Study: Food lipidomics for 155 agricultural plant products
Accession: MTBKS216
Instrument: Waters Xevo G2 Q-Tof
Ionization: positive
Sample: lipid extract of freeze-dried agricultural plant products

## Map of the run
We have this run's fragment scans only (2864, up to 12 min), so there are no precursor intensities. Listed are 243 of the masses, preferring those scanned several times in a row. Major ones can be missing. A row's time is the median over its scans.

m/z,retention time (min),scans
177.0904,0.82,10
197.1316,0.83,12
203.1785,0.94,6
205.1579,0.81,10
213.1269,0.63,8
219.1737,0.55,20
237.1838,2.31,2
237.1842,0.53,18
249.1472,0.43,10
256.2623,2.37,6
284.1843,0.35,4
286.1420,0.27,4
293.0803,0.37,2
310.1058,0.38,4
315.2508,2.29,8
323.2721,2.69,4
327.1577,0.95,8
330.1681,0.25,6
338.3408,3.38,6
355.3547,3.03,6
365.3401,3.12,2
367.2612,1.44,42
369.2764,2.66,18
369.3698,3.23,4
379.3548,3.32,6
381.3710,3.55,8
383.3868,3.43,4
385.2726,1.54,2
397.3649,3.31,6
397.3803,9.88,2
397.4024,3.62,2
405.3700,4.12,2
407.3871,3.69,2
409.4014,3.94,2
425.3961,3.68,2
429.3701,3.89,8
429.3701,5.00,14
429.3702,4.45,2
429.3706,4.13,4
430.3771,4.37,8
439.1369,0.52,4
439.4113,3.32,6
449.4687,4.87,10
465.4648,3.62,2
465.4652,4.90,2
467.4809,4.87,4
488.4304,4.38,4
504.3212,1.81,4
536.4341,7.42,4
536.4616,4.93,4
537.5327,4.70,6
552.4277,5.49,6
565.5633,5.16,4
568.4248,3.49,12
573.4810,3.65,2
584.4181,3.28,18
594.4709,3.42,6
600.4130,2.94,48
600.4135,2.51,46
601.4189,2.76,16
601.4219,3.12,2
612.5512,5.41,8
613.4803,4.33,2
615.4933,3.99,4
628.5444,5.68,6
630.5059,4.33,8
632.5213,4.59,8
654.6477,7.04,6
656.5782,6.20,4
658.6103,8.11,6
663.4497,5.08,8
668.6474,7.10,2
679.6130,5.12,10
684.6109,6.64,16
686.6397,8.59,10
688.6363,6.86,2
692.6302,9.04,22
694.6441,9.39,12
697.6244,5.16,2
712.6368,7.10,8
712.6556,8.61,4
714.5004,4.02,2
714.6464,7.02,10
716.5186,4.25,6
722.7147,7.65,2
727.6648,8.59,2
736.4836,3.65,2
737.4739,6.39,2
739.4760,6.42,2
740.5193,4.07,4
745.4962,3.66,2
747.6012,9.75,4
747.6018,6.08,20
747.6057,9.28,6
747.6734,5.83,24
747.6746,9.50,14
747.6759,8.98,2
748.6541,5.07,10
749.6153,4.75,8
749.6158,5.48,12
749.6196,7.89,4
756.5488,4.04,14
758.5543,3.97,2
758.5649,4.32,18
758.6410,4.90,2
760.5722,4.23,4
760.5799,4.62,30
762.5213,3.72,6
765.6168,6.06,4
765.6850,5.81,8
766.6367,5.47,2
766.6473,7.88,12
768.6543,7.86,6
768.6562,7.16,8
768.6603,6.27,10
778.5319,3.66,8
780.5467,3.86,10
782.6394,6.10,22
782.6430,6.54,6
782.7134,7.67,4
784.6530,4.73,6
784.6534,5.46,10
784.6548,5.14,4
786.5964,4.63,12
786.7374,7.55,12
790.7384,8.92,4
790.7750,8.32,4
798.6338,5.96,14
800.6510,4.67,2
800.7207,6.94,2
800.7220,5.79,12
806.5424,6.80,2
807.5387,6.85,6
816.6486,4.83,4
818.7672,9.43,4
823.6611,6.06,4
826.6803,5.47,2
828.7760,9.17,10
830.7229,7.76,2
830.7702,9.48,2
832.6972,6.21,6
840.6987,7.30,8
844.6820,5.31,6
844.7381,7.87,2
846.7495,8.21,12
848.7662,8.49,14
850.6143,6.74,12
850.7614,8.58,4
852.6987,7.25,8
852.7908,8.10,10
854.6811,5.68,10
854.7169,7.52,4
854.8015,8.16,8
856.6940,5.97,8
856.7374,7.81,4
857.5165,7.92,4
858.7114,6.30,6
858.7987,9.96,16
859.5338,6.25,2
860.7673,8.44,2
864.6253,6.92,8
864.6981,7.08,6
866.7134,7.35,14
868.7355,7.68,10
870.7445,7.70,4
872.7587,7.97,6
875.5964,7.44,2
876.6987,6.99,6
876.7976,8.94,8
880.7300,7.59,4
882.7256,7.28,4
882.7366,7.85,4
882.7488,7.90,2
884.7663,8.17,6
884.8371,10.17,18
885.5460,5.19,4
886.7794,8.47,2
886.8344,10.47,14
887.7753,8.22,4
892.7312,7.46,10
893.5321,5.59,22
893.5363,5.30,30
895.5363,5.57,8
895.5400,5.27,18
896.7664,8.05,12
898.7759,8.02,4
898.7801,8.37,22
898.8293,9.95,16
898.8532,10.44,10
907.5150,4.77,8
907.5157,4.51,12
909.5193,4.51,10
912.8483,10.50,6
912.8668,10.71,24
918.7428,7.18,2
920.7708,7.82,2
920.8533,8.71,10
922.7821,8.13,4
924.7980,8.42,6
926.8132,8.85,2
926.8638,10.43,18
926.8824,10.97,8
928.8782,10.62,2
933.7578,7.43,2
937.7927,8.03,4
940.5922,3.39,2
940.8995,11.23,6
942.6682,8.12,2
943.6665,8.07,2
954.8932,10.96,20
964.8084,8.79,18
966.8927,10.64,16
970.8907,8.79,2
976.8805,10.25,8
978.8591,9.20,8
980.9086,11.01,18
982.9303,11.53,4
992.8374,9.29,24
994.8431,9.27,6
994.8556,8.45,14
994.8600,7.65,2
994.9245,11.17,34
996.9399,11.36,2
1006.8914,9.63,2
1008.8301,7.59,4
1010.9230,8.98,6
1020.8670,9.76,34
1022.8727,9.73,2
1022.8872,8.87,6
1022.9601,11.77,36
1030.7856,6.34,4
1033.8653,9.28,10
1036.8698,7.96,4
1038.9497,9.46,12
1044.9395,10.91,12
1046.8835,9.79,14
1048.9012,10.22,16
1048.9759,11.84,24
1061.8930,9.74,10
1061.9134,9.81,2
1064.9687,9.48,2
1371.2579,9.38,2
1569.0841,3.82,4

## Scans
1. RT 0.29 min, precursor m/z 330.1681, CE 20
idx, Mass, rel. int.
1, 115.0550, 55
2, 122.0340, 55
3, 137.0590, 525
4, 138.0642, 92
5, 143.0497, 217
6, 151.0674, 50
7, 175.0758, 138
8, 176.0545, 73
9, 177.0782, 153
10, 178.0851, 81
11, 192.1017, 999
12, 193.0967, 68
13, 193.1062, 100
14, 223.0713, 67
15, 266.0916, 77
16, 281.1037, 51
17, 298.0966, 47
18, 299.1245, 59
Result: Level 3: C19H23NO4 | [M+H]+ | Reticuline or isomer | C1Cc2cc(OC)c(O)cc2C(Cc2ccc(OC)c(O)c2)N1C.
Peak formulas, by exact mass:
  115.0550 C9H7+
  137.0590 C8H9O2+
  143.0497 C10H7O+
  175.0758 C11H11O2+
  177.0782 C10H11NO2+•
  178.0851 C10H12NO2+
  192.1017 C11H14NO2+

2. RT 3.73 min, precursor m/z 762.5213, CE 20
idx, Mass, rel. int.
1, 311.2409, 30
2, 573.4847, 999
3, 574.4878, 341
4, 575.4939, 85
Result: Level 3: PG 34:3 | C40H73O10P | [M+NH4]+. Sum composition; the individual chains are not resolved.
Peak formulas, by exact mass:
  573.4847 C37H65O4+

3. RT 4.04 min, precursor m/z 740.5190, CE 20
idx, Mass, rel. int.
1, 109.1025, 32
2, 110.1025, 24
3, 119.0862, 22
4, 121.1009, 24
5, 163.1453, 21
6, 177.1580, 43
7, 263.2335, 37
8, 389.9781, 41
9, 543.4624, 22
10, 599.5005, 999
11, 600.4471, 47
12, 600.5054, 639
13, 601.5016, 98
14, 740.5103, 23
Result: phosphatidylethanolamine; PE 36:4; C41H74NO8P; [M+H]+. Only the total of carbons and double bonds is known.
Peak formulas, by exact mass:
  599.5005 C39H67O4+

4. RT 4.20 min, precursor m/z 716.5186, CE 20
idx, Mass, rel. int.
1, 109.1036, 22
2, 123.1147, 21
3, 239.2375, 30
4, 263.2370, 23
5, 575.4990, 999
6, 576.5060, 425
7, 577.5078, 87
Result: PE 34:2, C39H74NO8P, [M+H]+; phosphatidylethanolamine by its class-specific fragments. Sum composition; the individual chains are not resolved.

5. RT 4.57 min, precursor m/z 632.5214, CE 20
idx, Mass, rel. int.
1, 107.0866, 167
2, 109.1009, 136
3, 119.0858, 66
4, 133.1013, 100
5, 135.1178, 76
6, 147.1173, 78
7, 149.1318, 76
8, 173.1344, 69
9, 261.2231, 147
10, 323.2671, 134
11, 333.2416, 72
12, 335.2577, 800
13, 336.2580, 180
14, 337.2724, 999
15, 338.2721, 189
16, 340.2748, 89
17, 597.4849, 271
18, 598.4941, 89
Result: Lipid: DG 18:2_18:3 (C39H66O5, [M+NH4]+). Double-bond positions are not determined.
Peak formulas, by exact mass:
  107.0866 C8H11+
  109.1009 C8H13+
  119.0858 C9H11+
  147.1173 C11H15+
  261.2231 C18H29O+
  333.2416 C21H33O3+
  335.2577 C21H35O3+
  337.2724 C21H37O3+
  597.4849 C39H65O4+ (loss of H2O + NH3)

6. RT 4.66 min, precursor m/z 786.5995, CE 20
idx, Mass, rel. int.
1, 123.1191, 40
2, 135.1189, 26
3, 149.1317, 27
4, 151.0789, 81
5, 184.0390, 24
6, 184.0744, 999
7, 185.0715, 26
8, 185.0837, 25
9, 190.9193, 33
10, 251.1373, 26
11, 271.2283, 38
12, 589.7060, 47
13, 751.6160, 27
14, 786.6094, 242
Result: [M+H]+ of PC 36:2, C44H84NO8P (rule-based lipid annotation).

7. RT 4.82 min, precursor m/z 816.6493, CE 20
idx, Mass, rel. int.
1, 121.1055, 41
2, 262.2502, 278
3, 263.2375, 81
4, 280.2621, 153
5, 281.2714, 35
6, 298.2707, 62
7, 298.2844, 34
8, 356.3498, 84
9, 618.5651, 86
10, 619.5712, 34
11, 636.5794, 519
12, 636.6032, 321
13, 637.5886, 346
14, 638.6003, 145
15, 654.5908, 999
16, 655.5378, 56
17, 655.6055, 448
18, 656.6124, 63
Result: Likely the lipid HexCer 40:1;O4 (C46H89NO10, [M+H]+).
Peak formulas, by exact mass:
  263.2375 C18H31O+
  280.2621 C18H34NO+
  356.3498 C22H46NO2+
  618.5651 C36H76NO6+
  636.5794 C44H76O2+•
  637.5886 C44H77O2+
  638.6003 C44H78O2+•
  654.5908 C44H78O3+•
  655.6055 C44H79O3+

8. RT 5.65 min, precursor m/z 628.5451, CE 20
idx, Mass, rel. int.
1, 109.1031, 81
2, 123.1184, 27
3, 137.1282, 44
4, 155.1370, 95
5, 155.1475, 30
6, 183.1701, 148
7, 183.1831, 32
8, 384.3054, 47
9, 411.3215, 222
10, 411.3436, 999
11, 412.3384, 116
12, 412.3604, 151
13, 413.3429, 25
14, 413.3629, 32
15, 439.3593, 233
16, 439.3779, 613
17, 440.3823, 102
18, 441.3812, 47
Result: Lipid: TG 34:0 (C37H70O6, [M+NH4]+). Sum composition; the individual chains are not resolved.
Peak formulas, by exact mass:
  439.3779 C27H51O4+

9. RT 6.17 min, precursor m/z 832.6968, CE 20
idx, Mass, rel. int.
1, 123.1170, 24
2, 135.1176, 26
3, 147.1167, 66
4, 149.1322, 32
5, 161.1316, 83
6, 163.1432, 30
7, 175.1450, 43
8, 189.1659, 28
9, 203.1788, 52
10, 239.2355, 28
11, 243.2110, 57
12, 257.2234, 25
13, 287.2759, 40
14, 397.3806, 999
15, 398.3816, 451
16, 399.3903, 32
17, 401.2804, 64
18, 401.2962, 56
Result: Level 2: Sitoindoside I | C51H90O7 | [M+NH4]+ | CCCCCCCCCCCCCCCC(=O)OCC1OC(OC2CCC3(C)C(=CCC4C3CCC3(C)C(C(C)CCC(CC)C(C)C)CCC43)C2)C(O)C(O)C1O Branching and double-bond position are not determined by this spectrum.
Peak formulas, by exact mass:
  147.1167 C11H15+
  161.1316 C12H17+
  203.1788 C15H23+
  239.2355 C16H31O+
  243.2110 C18H27+
  397.3806 C29H49+

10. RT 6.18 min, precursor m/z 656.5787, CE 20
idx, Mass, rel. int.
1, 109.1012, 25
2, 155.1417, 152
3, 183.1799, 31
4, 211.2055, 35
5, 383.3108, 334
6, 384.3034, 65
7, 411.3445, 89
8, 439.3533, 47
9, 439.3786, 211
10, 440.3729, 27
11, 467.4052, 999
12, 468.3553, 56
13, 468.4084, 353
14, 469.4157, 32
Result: Lipid: TG 36:0 (C39H74O6, [M+NH4]+). Only the total of carbons and double bonds is known.
Peak formulas, by exact mass:
  411.3445 C25H47O4+
  439.3786 C27H51O4+

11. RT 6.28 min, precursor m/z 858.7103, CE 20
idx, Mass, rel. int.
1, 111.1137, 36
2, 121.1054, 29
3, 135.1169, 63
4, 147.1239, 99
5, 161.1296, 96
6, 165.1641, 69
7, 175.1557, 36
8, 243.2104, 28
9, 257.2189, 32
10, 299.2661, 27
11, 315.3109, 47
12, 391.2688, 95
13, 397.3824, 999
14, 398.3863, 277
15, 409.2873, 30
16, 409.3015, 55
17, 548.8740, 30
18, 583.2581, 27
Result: Sitoindoside II, CCCCCCCCC=CCCCCCCCC(=O)OCC1OC(OC2CCC3(C)C(=CCC4C3CCC3(C)C(C(C)CCC(CC)C(C)C)CCC43)C2)C(O)C(O)C1O or a close isomer (C53H92O7, [M+NH4]+). Likely class: Steroids and steroid derivatives.
Peak formulas, by exact mass:
  165.1641 C12H21+
  391.2688 C20H39O7+
  397.3824 C29H49+
Possible structures for C53H92O7 [M+NH4]+ (probability):
  34% Sitoindoside II, CCCCCCCCC=CCCCCCCCC(=O)OCC1OC(OC2CCC3(C)C(=CCC4C3CCC3(C)C(C(C)CCC(CC)C(C)C)CCC43)C2)C(O)C(O)C1O
  66% not listed

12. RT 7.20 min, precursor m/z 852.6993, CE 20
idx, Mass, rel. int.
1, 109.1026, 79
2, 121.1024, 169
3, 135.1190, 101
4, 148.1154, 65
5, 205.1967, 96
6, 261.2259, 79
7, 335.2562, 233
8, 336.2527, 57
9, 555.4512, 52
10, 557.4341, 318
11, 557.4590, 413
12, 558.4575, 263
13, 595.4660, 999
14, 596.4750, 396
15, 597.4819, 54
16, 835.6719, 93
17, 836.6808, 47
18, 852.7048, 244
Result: Lipid: TG 51:7 (C54H90O6, [M+NH4]+). Only the total of carbons and double bonds is known.
Peak formulas, by exact mass:
  335.2562 C21H35O3+
  336.2527 C20H34NO3+
  557.4590 C36H61O4+
  836.6808 C53H90NO6+ (loss of CH4)
  852.7048 C54H94NO6+ (precursor)

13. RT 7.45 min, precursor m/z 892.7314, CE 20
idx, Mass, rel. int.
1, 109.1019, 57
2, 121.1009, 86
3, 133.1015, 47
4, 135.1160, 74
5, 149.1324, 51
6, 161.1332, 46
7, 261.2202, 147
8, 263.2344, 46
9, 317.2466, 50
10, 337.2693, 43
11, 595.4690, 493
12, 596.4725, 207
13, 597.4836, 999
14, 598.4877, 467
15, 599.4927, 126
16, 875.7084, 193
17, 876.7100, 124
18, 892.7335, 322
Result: triacylglycerol; TG 54:8; C57H94O6; [M+NH4]+. Only the total of carbons and double bonds is known.
Peak formulas, by exact mass:
  109.1019 C8H13+
  161.1332 C12H17+
  261.2202 C18H29O+
  317.2466 C21H33O2+
  595.4690 C39H63O4+
  597.4836 C39H65O4+
  875.7084 C57H95O6+ (loss of NH3)
  876.7100 C56H94NO6+ (loss of CH4)
  892.7335 C57H98NO6+ (precursor)

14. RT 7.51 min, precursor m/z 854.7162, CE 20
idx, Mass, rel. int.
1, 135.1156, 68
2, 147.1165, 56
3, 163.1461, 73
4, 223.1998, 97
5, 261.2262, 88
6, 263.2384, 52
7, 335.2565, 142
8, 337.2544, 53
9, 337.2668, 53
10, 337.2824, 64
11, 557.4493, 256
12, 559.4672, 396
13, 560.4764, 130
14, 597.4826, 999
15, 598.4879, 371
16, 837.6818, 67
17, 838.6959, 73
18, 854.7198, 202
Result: [M+NH4]+ of TG 51:6, C54H92O6 (rule-based lipid annotation). Sum composition; the individual chains are not resolved.
Peak formulas, by exact mass:
  147.1165 C11H15+
  263.2384 C18H31O+
  335.2565 C21H35O3+
  337.2544 C24H33O+
  560.4764 C36H64O4+•
  838.6959 C53H92NO6+ (loss of CH4)
  854.7198 C54H96NO6+ (precursor)

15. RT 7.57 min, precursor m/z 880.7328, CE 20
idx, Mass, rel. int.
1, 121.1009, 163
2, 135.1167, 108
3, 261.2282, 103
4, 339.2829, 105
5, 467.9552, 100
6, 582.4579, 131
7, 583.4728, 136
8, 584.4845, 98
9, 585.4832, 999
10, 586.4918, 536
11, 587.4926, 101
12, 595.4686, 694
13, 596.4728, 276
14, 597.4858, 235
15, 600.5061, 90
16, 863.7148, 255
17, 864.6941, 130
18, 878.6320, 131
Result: Level 3: TG 53:7 | C56H94O6 | [M+NH4]+.
Peak formulas, by exact mass:
  583.4728 C38H63O4+
  584.4845 C34H66NO6+
  586.4918 C38H66O4+•
  595.4686 C39H63O4+
  597.4858 C39H65O4+
  863.7148 C56H95O6+ (loss of NH3)

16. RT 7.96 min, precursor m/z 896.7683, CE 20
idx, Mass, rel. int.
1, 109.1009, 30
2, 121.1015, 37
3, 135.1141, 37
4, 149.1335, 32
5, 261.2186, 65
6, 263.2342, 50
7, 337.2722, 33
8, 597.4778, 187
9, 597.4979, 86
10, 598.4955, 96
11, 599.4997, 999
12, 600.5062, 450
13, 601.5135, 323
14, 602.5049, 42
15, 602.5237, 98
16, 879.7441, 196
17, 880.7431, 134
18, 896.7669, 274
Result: Lipid: TG 54:6 (C57H98O6, [M+NH4]+).
Peak formulas, by exact mass:
  597.4778 C38H63NO4+•
  599.4997 C39H67O4+
  879.7441 C57H99O6+ (loss of NH3)
  880.7431 C56H98NO6+ (loss of CH4)
  896.7669 C57H102NO6+ (precursor)

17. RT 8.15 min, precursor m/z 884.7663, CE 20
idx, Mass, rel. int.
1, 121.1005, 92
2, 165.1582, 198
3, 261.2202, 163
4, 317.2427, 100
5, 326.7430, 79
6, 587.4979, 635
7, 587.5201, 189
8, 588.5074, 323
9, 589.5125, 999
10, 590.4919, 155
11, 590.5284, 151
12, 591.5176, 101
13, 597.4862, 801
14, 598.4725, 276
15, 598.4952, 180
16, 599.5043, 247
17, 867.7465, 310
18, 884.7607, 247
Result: triacylglycerol; TG 53:5; C56H98O6; [M+NH4]+.
Peak formulas, by exact mass:
  261.2202 C18H29O+
  588.5074 C38H68O4+•
  590.4919 C37H66O5+•
  590.5284 C38H70O4+•
  597.4862 C39H65O4+
  598.4952 C39H66O4+•
  599.5043 C39H67O4+
  867.7465 C56H99O6+ (loss of NH3)
  884.7607 C56H102NO6+ (precursor)

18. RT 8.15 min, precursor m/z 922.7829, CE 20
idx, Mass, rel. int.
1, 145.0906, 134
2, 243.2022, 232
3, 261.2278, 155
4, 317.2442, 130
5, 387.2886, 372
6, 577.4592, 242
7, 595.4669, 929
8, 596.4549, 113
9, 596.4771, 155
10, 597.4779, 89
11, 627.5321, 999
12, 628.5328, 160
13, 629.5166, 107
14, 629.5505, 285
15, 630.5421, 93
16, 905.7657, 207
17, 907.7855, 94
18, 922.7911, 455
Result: Lipid: TG 56:7 (C59H100O6, [M+NH4]+). Sum composition; the individual chains are not resolved.
Peak formulas, by exact mass:
  387.2886 C25H39O3+
  577.4592 C39H61O3+
  596.4771 C39H64O4+•
  627.5321 C41H71O4+
  629.5166 C40H69O5+
  629.5505 C41H73O4+
  630.5421 C40H72NO4+
  905.7657 C59H101O6+ (loss of NH3)
  922.7911 C59H104NO6+ (precursor)

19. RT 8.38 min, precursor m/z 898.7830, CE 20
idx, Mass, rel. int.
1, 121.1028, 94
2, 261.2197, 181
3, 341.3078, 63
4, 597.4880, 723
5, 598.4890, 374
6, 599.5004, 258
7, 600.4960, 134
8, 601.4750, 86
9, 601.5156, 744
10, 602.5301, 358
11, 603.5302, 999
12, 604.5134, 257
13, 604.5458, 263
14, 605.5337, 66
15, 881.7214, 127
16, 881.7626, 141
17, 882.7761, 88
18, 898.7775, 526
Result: [M+NH4]+ of TG 54:5, C57H100O6 (rule-based lipid annotation).
Peak formulas, by exact mass:
  261.2197 C18H29O+
  597.4880 C39H65O4+
  599.5004 C39H67O4+
  600.4960 C38H66NO4+
  601.5156 C39H69O4+
  602.5301 C39H70O4+•
  603.5302 C39H71O4+
  604.5458 C39H72O4+•
  881.7626 C57H101O6+ (loss of NH3)
  898.7775 C57H104NO6+ (precursor)

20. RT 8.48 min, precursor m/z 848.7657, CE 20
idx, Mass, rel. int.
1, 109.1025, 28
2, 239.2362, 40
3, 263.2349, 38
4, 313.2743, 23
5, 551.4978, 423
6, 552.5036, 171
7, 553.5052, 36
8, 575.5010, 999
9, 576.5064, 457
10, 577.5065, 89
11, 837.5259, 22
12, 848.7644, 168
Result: Lipid: TG 50:2 (C53H98O6, [M+NH4]+). Only the total of carbons and double bonds is known.
Peak formulas, by exact mass:
  239.2362 C16H31O+
  575.5010 C37H67O4+
  848.7644 C53H102NO6+ (precursor)

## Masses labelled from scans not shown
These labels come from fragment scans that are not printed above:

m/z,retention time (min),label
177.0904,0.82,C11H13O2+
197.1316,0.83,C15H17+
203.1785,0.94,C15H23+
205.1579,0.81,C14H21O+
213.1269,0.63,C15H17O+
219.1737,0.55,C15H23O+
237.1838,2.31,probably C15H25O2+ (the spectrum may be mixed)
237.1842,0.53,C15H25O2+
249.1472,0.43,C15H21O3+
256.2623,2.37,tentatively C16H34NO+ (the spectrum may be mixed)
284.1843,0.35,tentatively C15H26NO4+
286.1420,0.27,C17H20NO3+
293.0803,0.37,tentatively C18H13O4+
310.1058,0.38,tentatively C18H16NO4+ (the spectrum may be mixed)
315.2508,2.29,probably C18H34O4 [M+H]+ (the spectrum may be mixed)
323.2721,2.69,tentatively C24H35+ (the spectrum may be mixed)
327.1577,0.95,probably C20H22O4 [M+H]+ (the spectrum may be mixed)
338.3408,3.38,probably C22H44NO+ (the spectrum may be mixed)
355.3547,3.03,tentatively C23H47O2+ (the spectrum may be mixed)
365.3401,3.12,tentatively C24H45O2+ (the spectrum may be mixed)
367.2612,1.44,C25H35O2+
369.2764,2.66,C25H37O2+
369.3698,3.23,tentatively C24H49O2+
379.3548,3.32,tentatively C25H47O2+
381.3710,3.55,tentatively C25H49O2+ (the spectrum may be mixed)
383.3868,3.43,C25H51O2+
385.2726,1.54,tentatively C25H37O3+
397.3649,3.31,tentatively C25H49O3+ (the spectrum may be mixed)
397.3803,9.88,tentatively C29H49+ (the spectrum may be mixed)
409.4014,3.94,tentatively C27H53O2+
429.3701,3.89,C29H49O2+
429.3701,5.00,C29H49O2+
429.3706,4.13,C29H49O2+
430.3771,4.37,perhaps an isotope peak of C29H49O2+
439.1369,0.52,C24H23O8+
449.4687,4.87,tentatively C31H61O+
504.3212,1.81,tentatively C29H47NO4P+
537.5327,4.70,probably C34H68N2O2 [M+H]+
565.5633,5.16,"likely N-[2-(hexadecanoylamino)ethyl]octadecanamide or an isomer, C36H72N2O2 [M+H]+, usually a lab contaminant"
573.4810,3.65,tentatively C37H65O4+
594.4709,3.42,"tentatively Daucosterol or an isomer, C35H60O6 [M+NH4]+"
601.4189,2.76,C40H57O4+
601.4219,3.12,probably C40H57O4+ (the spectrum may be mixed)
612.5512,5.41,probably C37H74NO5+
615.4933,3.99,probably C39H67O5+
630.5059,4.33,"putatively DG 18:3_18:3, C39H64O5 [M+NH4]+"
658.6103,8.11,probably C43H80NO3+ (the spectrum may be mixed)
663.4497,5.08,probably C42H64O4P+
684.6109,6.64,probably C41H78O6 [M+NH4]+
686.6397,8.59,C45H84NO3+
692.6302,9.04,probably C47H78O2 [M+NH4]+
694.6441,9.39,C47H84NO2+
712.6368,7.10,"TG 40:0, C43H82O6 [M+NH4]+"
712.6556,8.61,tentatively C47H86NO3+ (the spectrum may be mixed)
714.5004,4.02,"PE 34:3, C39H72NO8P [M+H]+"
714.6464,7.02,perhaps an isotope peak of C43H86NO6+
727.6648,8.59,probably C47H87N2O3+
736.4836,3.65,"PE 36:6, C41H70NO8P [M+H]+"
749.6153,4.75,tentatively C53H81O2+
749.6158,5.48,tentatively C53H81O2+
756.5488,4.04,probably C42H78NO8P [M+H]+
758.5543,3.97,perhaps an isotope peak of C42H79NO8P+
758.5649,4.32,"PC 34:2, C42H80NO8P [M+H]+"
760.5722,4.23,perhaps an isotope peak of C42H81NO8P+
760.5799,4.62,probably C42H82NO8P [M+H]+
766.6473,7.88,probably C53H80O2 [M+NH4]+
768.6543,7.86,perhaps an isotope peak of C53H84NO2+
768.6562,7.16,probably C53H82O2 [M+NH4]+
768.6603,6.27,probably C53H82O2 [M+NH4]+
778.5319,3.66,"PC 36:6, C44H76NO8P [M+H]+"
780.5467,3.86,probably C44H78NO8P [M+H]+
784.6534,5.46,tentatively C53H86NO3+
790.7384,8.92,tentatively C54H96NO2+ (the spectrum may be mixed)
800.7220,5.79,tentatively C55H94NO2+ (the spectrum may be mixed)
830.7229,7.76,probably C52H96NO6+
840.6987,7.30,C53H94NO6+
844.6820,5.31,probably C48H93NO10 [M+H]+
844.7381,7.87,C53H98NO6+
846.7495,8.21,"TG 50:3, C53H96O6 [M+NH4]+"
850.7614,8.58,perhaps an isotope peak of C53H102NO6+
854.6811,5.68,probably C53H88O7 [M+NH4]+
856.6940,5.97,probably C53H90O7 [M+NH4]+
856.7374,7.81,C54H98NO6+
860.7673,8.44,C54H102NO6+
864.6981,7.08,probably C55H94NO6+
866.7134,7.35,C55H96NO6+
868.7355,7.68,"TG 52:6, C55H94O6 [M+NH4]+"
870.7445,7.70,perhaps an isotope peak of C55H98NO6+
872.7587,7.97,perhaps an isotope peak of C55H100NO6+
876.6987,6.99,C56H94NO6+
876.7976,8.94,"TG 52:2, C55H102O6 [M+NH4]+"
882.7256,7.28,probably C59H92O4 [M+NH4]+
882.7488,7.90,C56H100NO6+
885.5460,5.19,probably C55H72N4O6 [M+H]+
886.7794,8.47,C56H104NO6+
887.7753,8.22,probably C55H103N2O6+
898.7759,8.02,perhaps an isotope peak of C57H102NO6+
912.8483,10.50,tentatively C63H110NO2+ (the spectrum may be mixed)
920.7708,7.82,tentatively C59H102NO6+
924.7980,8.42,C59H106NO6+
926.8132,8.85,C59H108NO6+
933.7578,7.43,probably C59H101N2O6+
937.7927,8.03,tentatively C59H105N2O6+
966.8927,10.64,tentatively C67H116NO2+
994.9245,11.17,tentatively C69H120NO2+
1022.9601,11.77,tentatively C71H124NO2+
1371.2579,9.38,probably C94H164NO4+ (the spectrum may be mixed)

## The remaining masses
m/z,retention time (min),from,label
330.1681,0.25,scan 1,"tentatively Reticuline or an isomer, C19H23NO4 [M+H]+"
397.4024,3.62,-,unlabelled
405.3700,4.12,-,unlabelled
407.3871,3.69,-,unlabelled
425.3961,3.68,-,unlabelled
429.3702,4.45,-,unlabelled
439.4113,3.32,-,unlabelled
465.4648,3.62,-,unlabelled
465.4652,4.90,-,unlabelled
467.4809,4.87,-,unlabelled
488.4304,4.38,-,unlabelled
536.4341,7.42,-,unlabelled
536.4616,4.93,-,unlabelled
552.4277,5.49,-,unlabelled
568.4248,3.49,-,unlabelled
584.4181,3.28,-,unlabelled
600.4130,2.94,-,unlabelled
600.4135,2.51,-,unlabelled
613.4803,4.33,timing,probably [M+H]+ of the molecule that gives 630.5059 (putatively DG 18:3_18:3)
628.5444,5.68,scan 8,"TG 34:0, C37H70O6 [M+NH4]+"
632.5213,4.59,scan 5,"DG 18:2_18:3, C39H66O5 [M+NH4]+"
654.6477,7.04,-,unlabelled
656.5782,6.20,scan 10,"TG 36:0, C39H74O6 [M+NH4]+"
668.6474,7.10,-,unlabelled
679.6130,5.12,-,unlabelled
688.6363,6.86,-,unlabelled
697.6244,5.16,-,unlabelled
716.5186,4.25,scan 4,"PE 34:2, C39H74NO8P [M+H]+"
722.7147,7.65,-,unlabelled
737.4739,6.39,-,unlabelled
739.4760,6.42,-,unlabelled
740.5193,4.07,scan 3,"PE 36:4, C41H74NO8P [M+H]+"
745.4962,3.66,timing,probably [M+H]+ of the molecule that gives 762.5213 (PG 34:3 or its isomer BMP)
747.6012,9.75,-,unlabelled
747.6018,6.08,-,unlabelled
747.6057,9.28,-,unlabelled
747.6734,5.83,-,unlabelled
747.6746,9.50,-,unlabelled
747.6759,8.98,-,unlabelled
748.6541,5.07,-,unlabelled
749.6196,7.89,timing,probably [M+H]+ of the molecule that gives 766.6473 (C53H80O2)
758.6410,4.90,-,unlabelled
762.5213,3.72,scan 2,"PG 34:3 or its isomer BMP, C40H73O10P [M+NH4]+"
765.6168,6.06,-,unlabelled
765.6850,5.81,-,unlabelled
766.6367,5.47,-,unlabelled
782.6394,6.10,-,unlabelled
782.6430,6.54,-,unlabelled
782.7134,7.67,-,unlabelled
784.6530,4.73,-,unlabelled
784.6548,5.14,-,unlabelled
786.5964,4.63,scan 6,"PC 36:2, C44H84NO8P [M+H]+"
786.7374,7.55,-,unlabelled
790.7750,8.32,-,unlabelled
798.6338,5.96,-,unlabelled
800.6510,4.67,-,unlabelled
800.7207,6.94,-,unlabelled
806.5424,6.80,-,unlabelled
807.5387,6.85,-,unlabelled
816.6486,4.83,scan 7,"likely HexCer 40:1;O4, C46H89NO10 [M+H]+"
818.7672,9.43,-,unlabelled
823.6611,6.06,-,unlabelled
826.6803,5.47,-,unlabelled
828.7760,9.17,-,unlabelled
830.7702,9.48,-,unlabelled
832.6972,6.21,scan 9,"putatively Sitoindoside I or an isomer, C51H90O7 [M+NH4]+"
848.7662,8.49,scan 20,"TG 50:2, C53H98O6 [M+NH4]+"
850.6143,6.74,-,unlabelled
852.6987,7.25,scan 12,"TG 51:7, C54H90O6 [M+NH4]+"
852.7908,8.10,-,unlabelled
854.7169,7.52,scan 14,"TG 51:6, C54H92O6 [M+NH4]+"
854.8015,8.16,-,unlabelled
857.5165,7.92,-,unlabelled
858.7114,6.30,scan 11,"Sitoindoside II or an isomer, C53H92O7 [M+NH4]+"
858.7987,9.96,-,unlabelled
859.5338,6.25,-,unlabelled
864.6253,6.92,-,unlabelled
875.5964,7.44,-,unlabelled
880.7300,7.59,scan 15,"TG 53:7, C56H94O6 [M+NH4]+"
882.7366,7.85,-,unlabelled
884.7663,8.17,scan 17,"TG 53:5, C56H98O6 [M+NH4]+"
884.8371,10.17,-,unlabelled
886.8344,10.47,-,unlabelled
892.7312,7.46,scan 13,"TG 54:8, C57H94O6 [M+NH4]+"
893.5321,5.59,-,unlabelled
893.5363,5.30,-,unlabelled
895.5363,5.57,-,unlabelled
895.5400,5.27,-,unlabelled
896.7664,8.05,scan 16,"TG 54:6, C57H98O6 [M+NH4]+"
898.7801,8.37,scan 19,"TG 54:5, C57H100O6 [M+NH4]+"
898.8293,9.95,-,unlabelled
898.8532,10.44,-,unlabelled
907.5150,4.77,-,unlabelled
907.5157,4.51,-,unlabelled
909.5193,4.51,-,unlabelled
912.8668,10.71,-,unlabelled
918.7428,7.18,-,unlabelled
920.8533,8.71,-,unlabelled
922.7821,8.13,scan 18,"TG 56:7, C59H100O6 [M+NH4]+"
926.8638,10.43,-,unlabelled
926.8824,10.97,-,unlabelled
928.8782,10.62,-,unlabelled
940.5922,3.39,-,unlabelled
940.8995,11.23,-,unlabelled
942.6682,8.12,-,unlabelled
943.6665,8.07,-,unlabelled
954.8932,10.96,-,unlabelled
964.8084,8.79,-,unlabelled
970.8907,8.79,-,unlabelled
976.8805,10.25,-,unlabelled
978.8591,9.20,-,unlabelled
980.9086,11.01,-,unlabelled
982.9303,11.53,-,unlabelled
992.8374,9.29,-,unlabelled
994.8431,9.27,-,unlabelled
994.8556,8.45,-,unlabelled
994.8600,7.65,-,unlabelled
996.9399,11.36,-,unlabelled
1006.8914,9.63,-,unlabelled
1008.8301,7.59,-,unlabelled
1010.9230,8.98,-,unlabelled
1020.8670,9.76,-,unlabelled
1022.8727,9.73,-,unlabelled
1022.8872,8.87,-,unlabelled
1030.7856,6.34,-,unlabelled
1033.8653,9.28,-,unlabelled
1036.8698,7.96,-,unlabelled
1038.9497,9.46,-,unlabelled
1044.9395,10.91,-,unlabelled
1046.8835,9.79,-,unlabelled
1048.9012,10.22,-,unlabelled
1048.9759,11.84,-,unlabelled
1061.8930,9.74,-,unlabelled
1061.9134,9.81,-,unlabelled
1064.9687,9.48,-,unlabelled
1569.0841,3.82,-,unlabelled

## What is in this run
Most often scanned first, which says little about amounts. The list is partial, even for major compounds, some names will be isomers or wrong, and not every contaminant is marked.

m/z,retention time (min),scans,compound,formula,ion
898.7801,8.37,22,TG 54:5,C57H100O6,[M+NH4]+
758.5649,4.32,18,PC 34:2,C42H80NO8P,[M+H]+
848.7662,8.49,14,TG 50:2,C53H98O6,[M+NH4]+
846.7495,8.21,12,TG 50:3,C53H96O6,[M+NH4]+
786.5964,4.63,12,PC 36:2,C44H84NO8P,[M+H]+
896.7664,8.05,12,TG 54:6,C57H98O6,[M+NH4]+
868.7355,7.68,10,TG 52:6,C55H94O6,[M+NH4]+
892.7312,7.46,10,TG 54:8,C57H94O6,[M+NH4]+
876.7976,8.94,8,TG 52:2,C55H102O6,[M+NH4]+
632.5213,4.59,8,DG 18:2_18:3,C39H66O5,[M+NH4]+
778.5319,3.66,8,PC 36:6,C44H76NO8P,[M+H]+
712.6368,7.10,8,TG 40:0,C43H82O6,[M+NH4]+
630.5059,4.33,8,putatively DG 18:3_18:3,C39H64O5,[M+NH4]+
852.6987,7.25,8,TG 51:7,C54H90O6,[M+NH4]+
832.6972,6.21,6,putatively Sitoindoside I or an isomer,C51H90O7,[M+NH4]+
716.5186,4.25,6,PE 34:2,C39H74NO8P,[M+H]+
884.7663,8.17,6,TG 53:5,C56H98O6,[M+NH4]+
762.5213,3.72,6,PG 34:3 or its isomer BMP,C40H73O10P,[M+NH4]+
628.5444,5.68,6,TG 34:0,C37H70O6,[M+NH4]+
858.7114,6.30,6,Sitoindoside II or an isomer,C53H92O7,[M+NH4]+
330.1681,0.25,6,tentatively Reticuline or an isomer,C19H23NO4,[M+H]+
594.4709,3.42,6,tentatively Daucosterol or an isomer,C35H60O6,[M+NH4]+
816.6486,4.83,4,likely HexCer 40:1;O4,C46H89NO10,[M+H]+
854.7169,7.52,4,TG 51:6,C54H92O6,[M+NH4]+
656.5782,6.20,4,TG 36:0,C39H74O6,[M+NH4]+
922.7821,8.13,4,TG 56:7,C59H100O6,[M+NH4]+
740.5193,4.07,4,PE 36:4,C41H74NO8P,[M+H]+
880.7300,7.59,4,TG 53:7,C56H94O6,[M+NH4]+
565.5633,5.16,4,"likely N-[2-(hexadecanoylamino)ethyl]octadecanamide or an isomer, usually a lab contaminant",C36H72N2O2,[M+H]+
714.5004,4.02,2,PE 34:3,C39H72NO8P,[M+H]+
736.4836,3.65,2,PE 36:6,C41H70NO8P,[M+H]+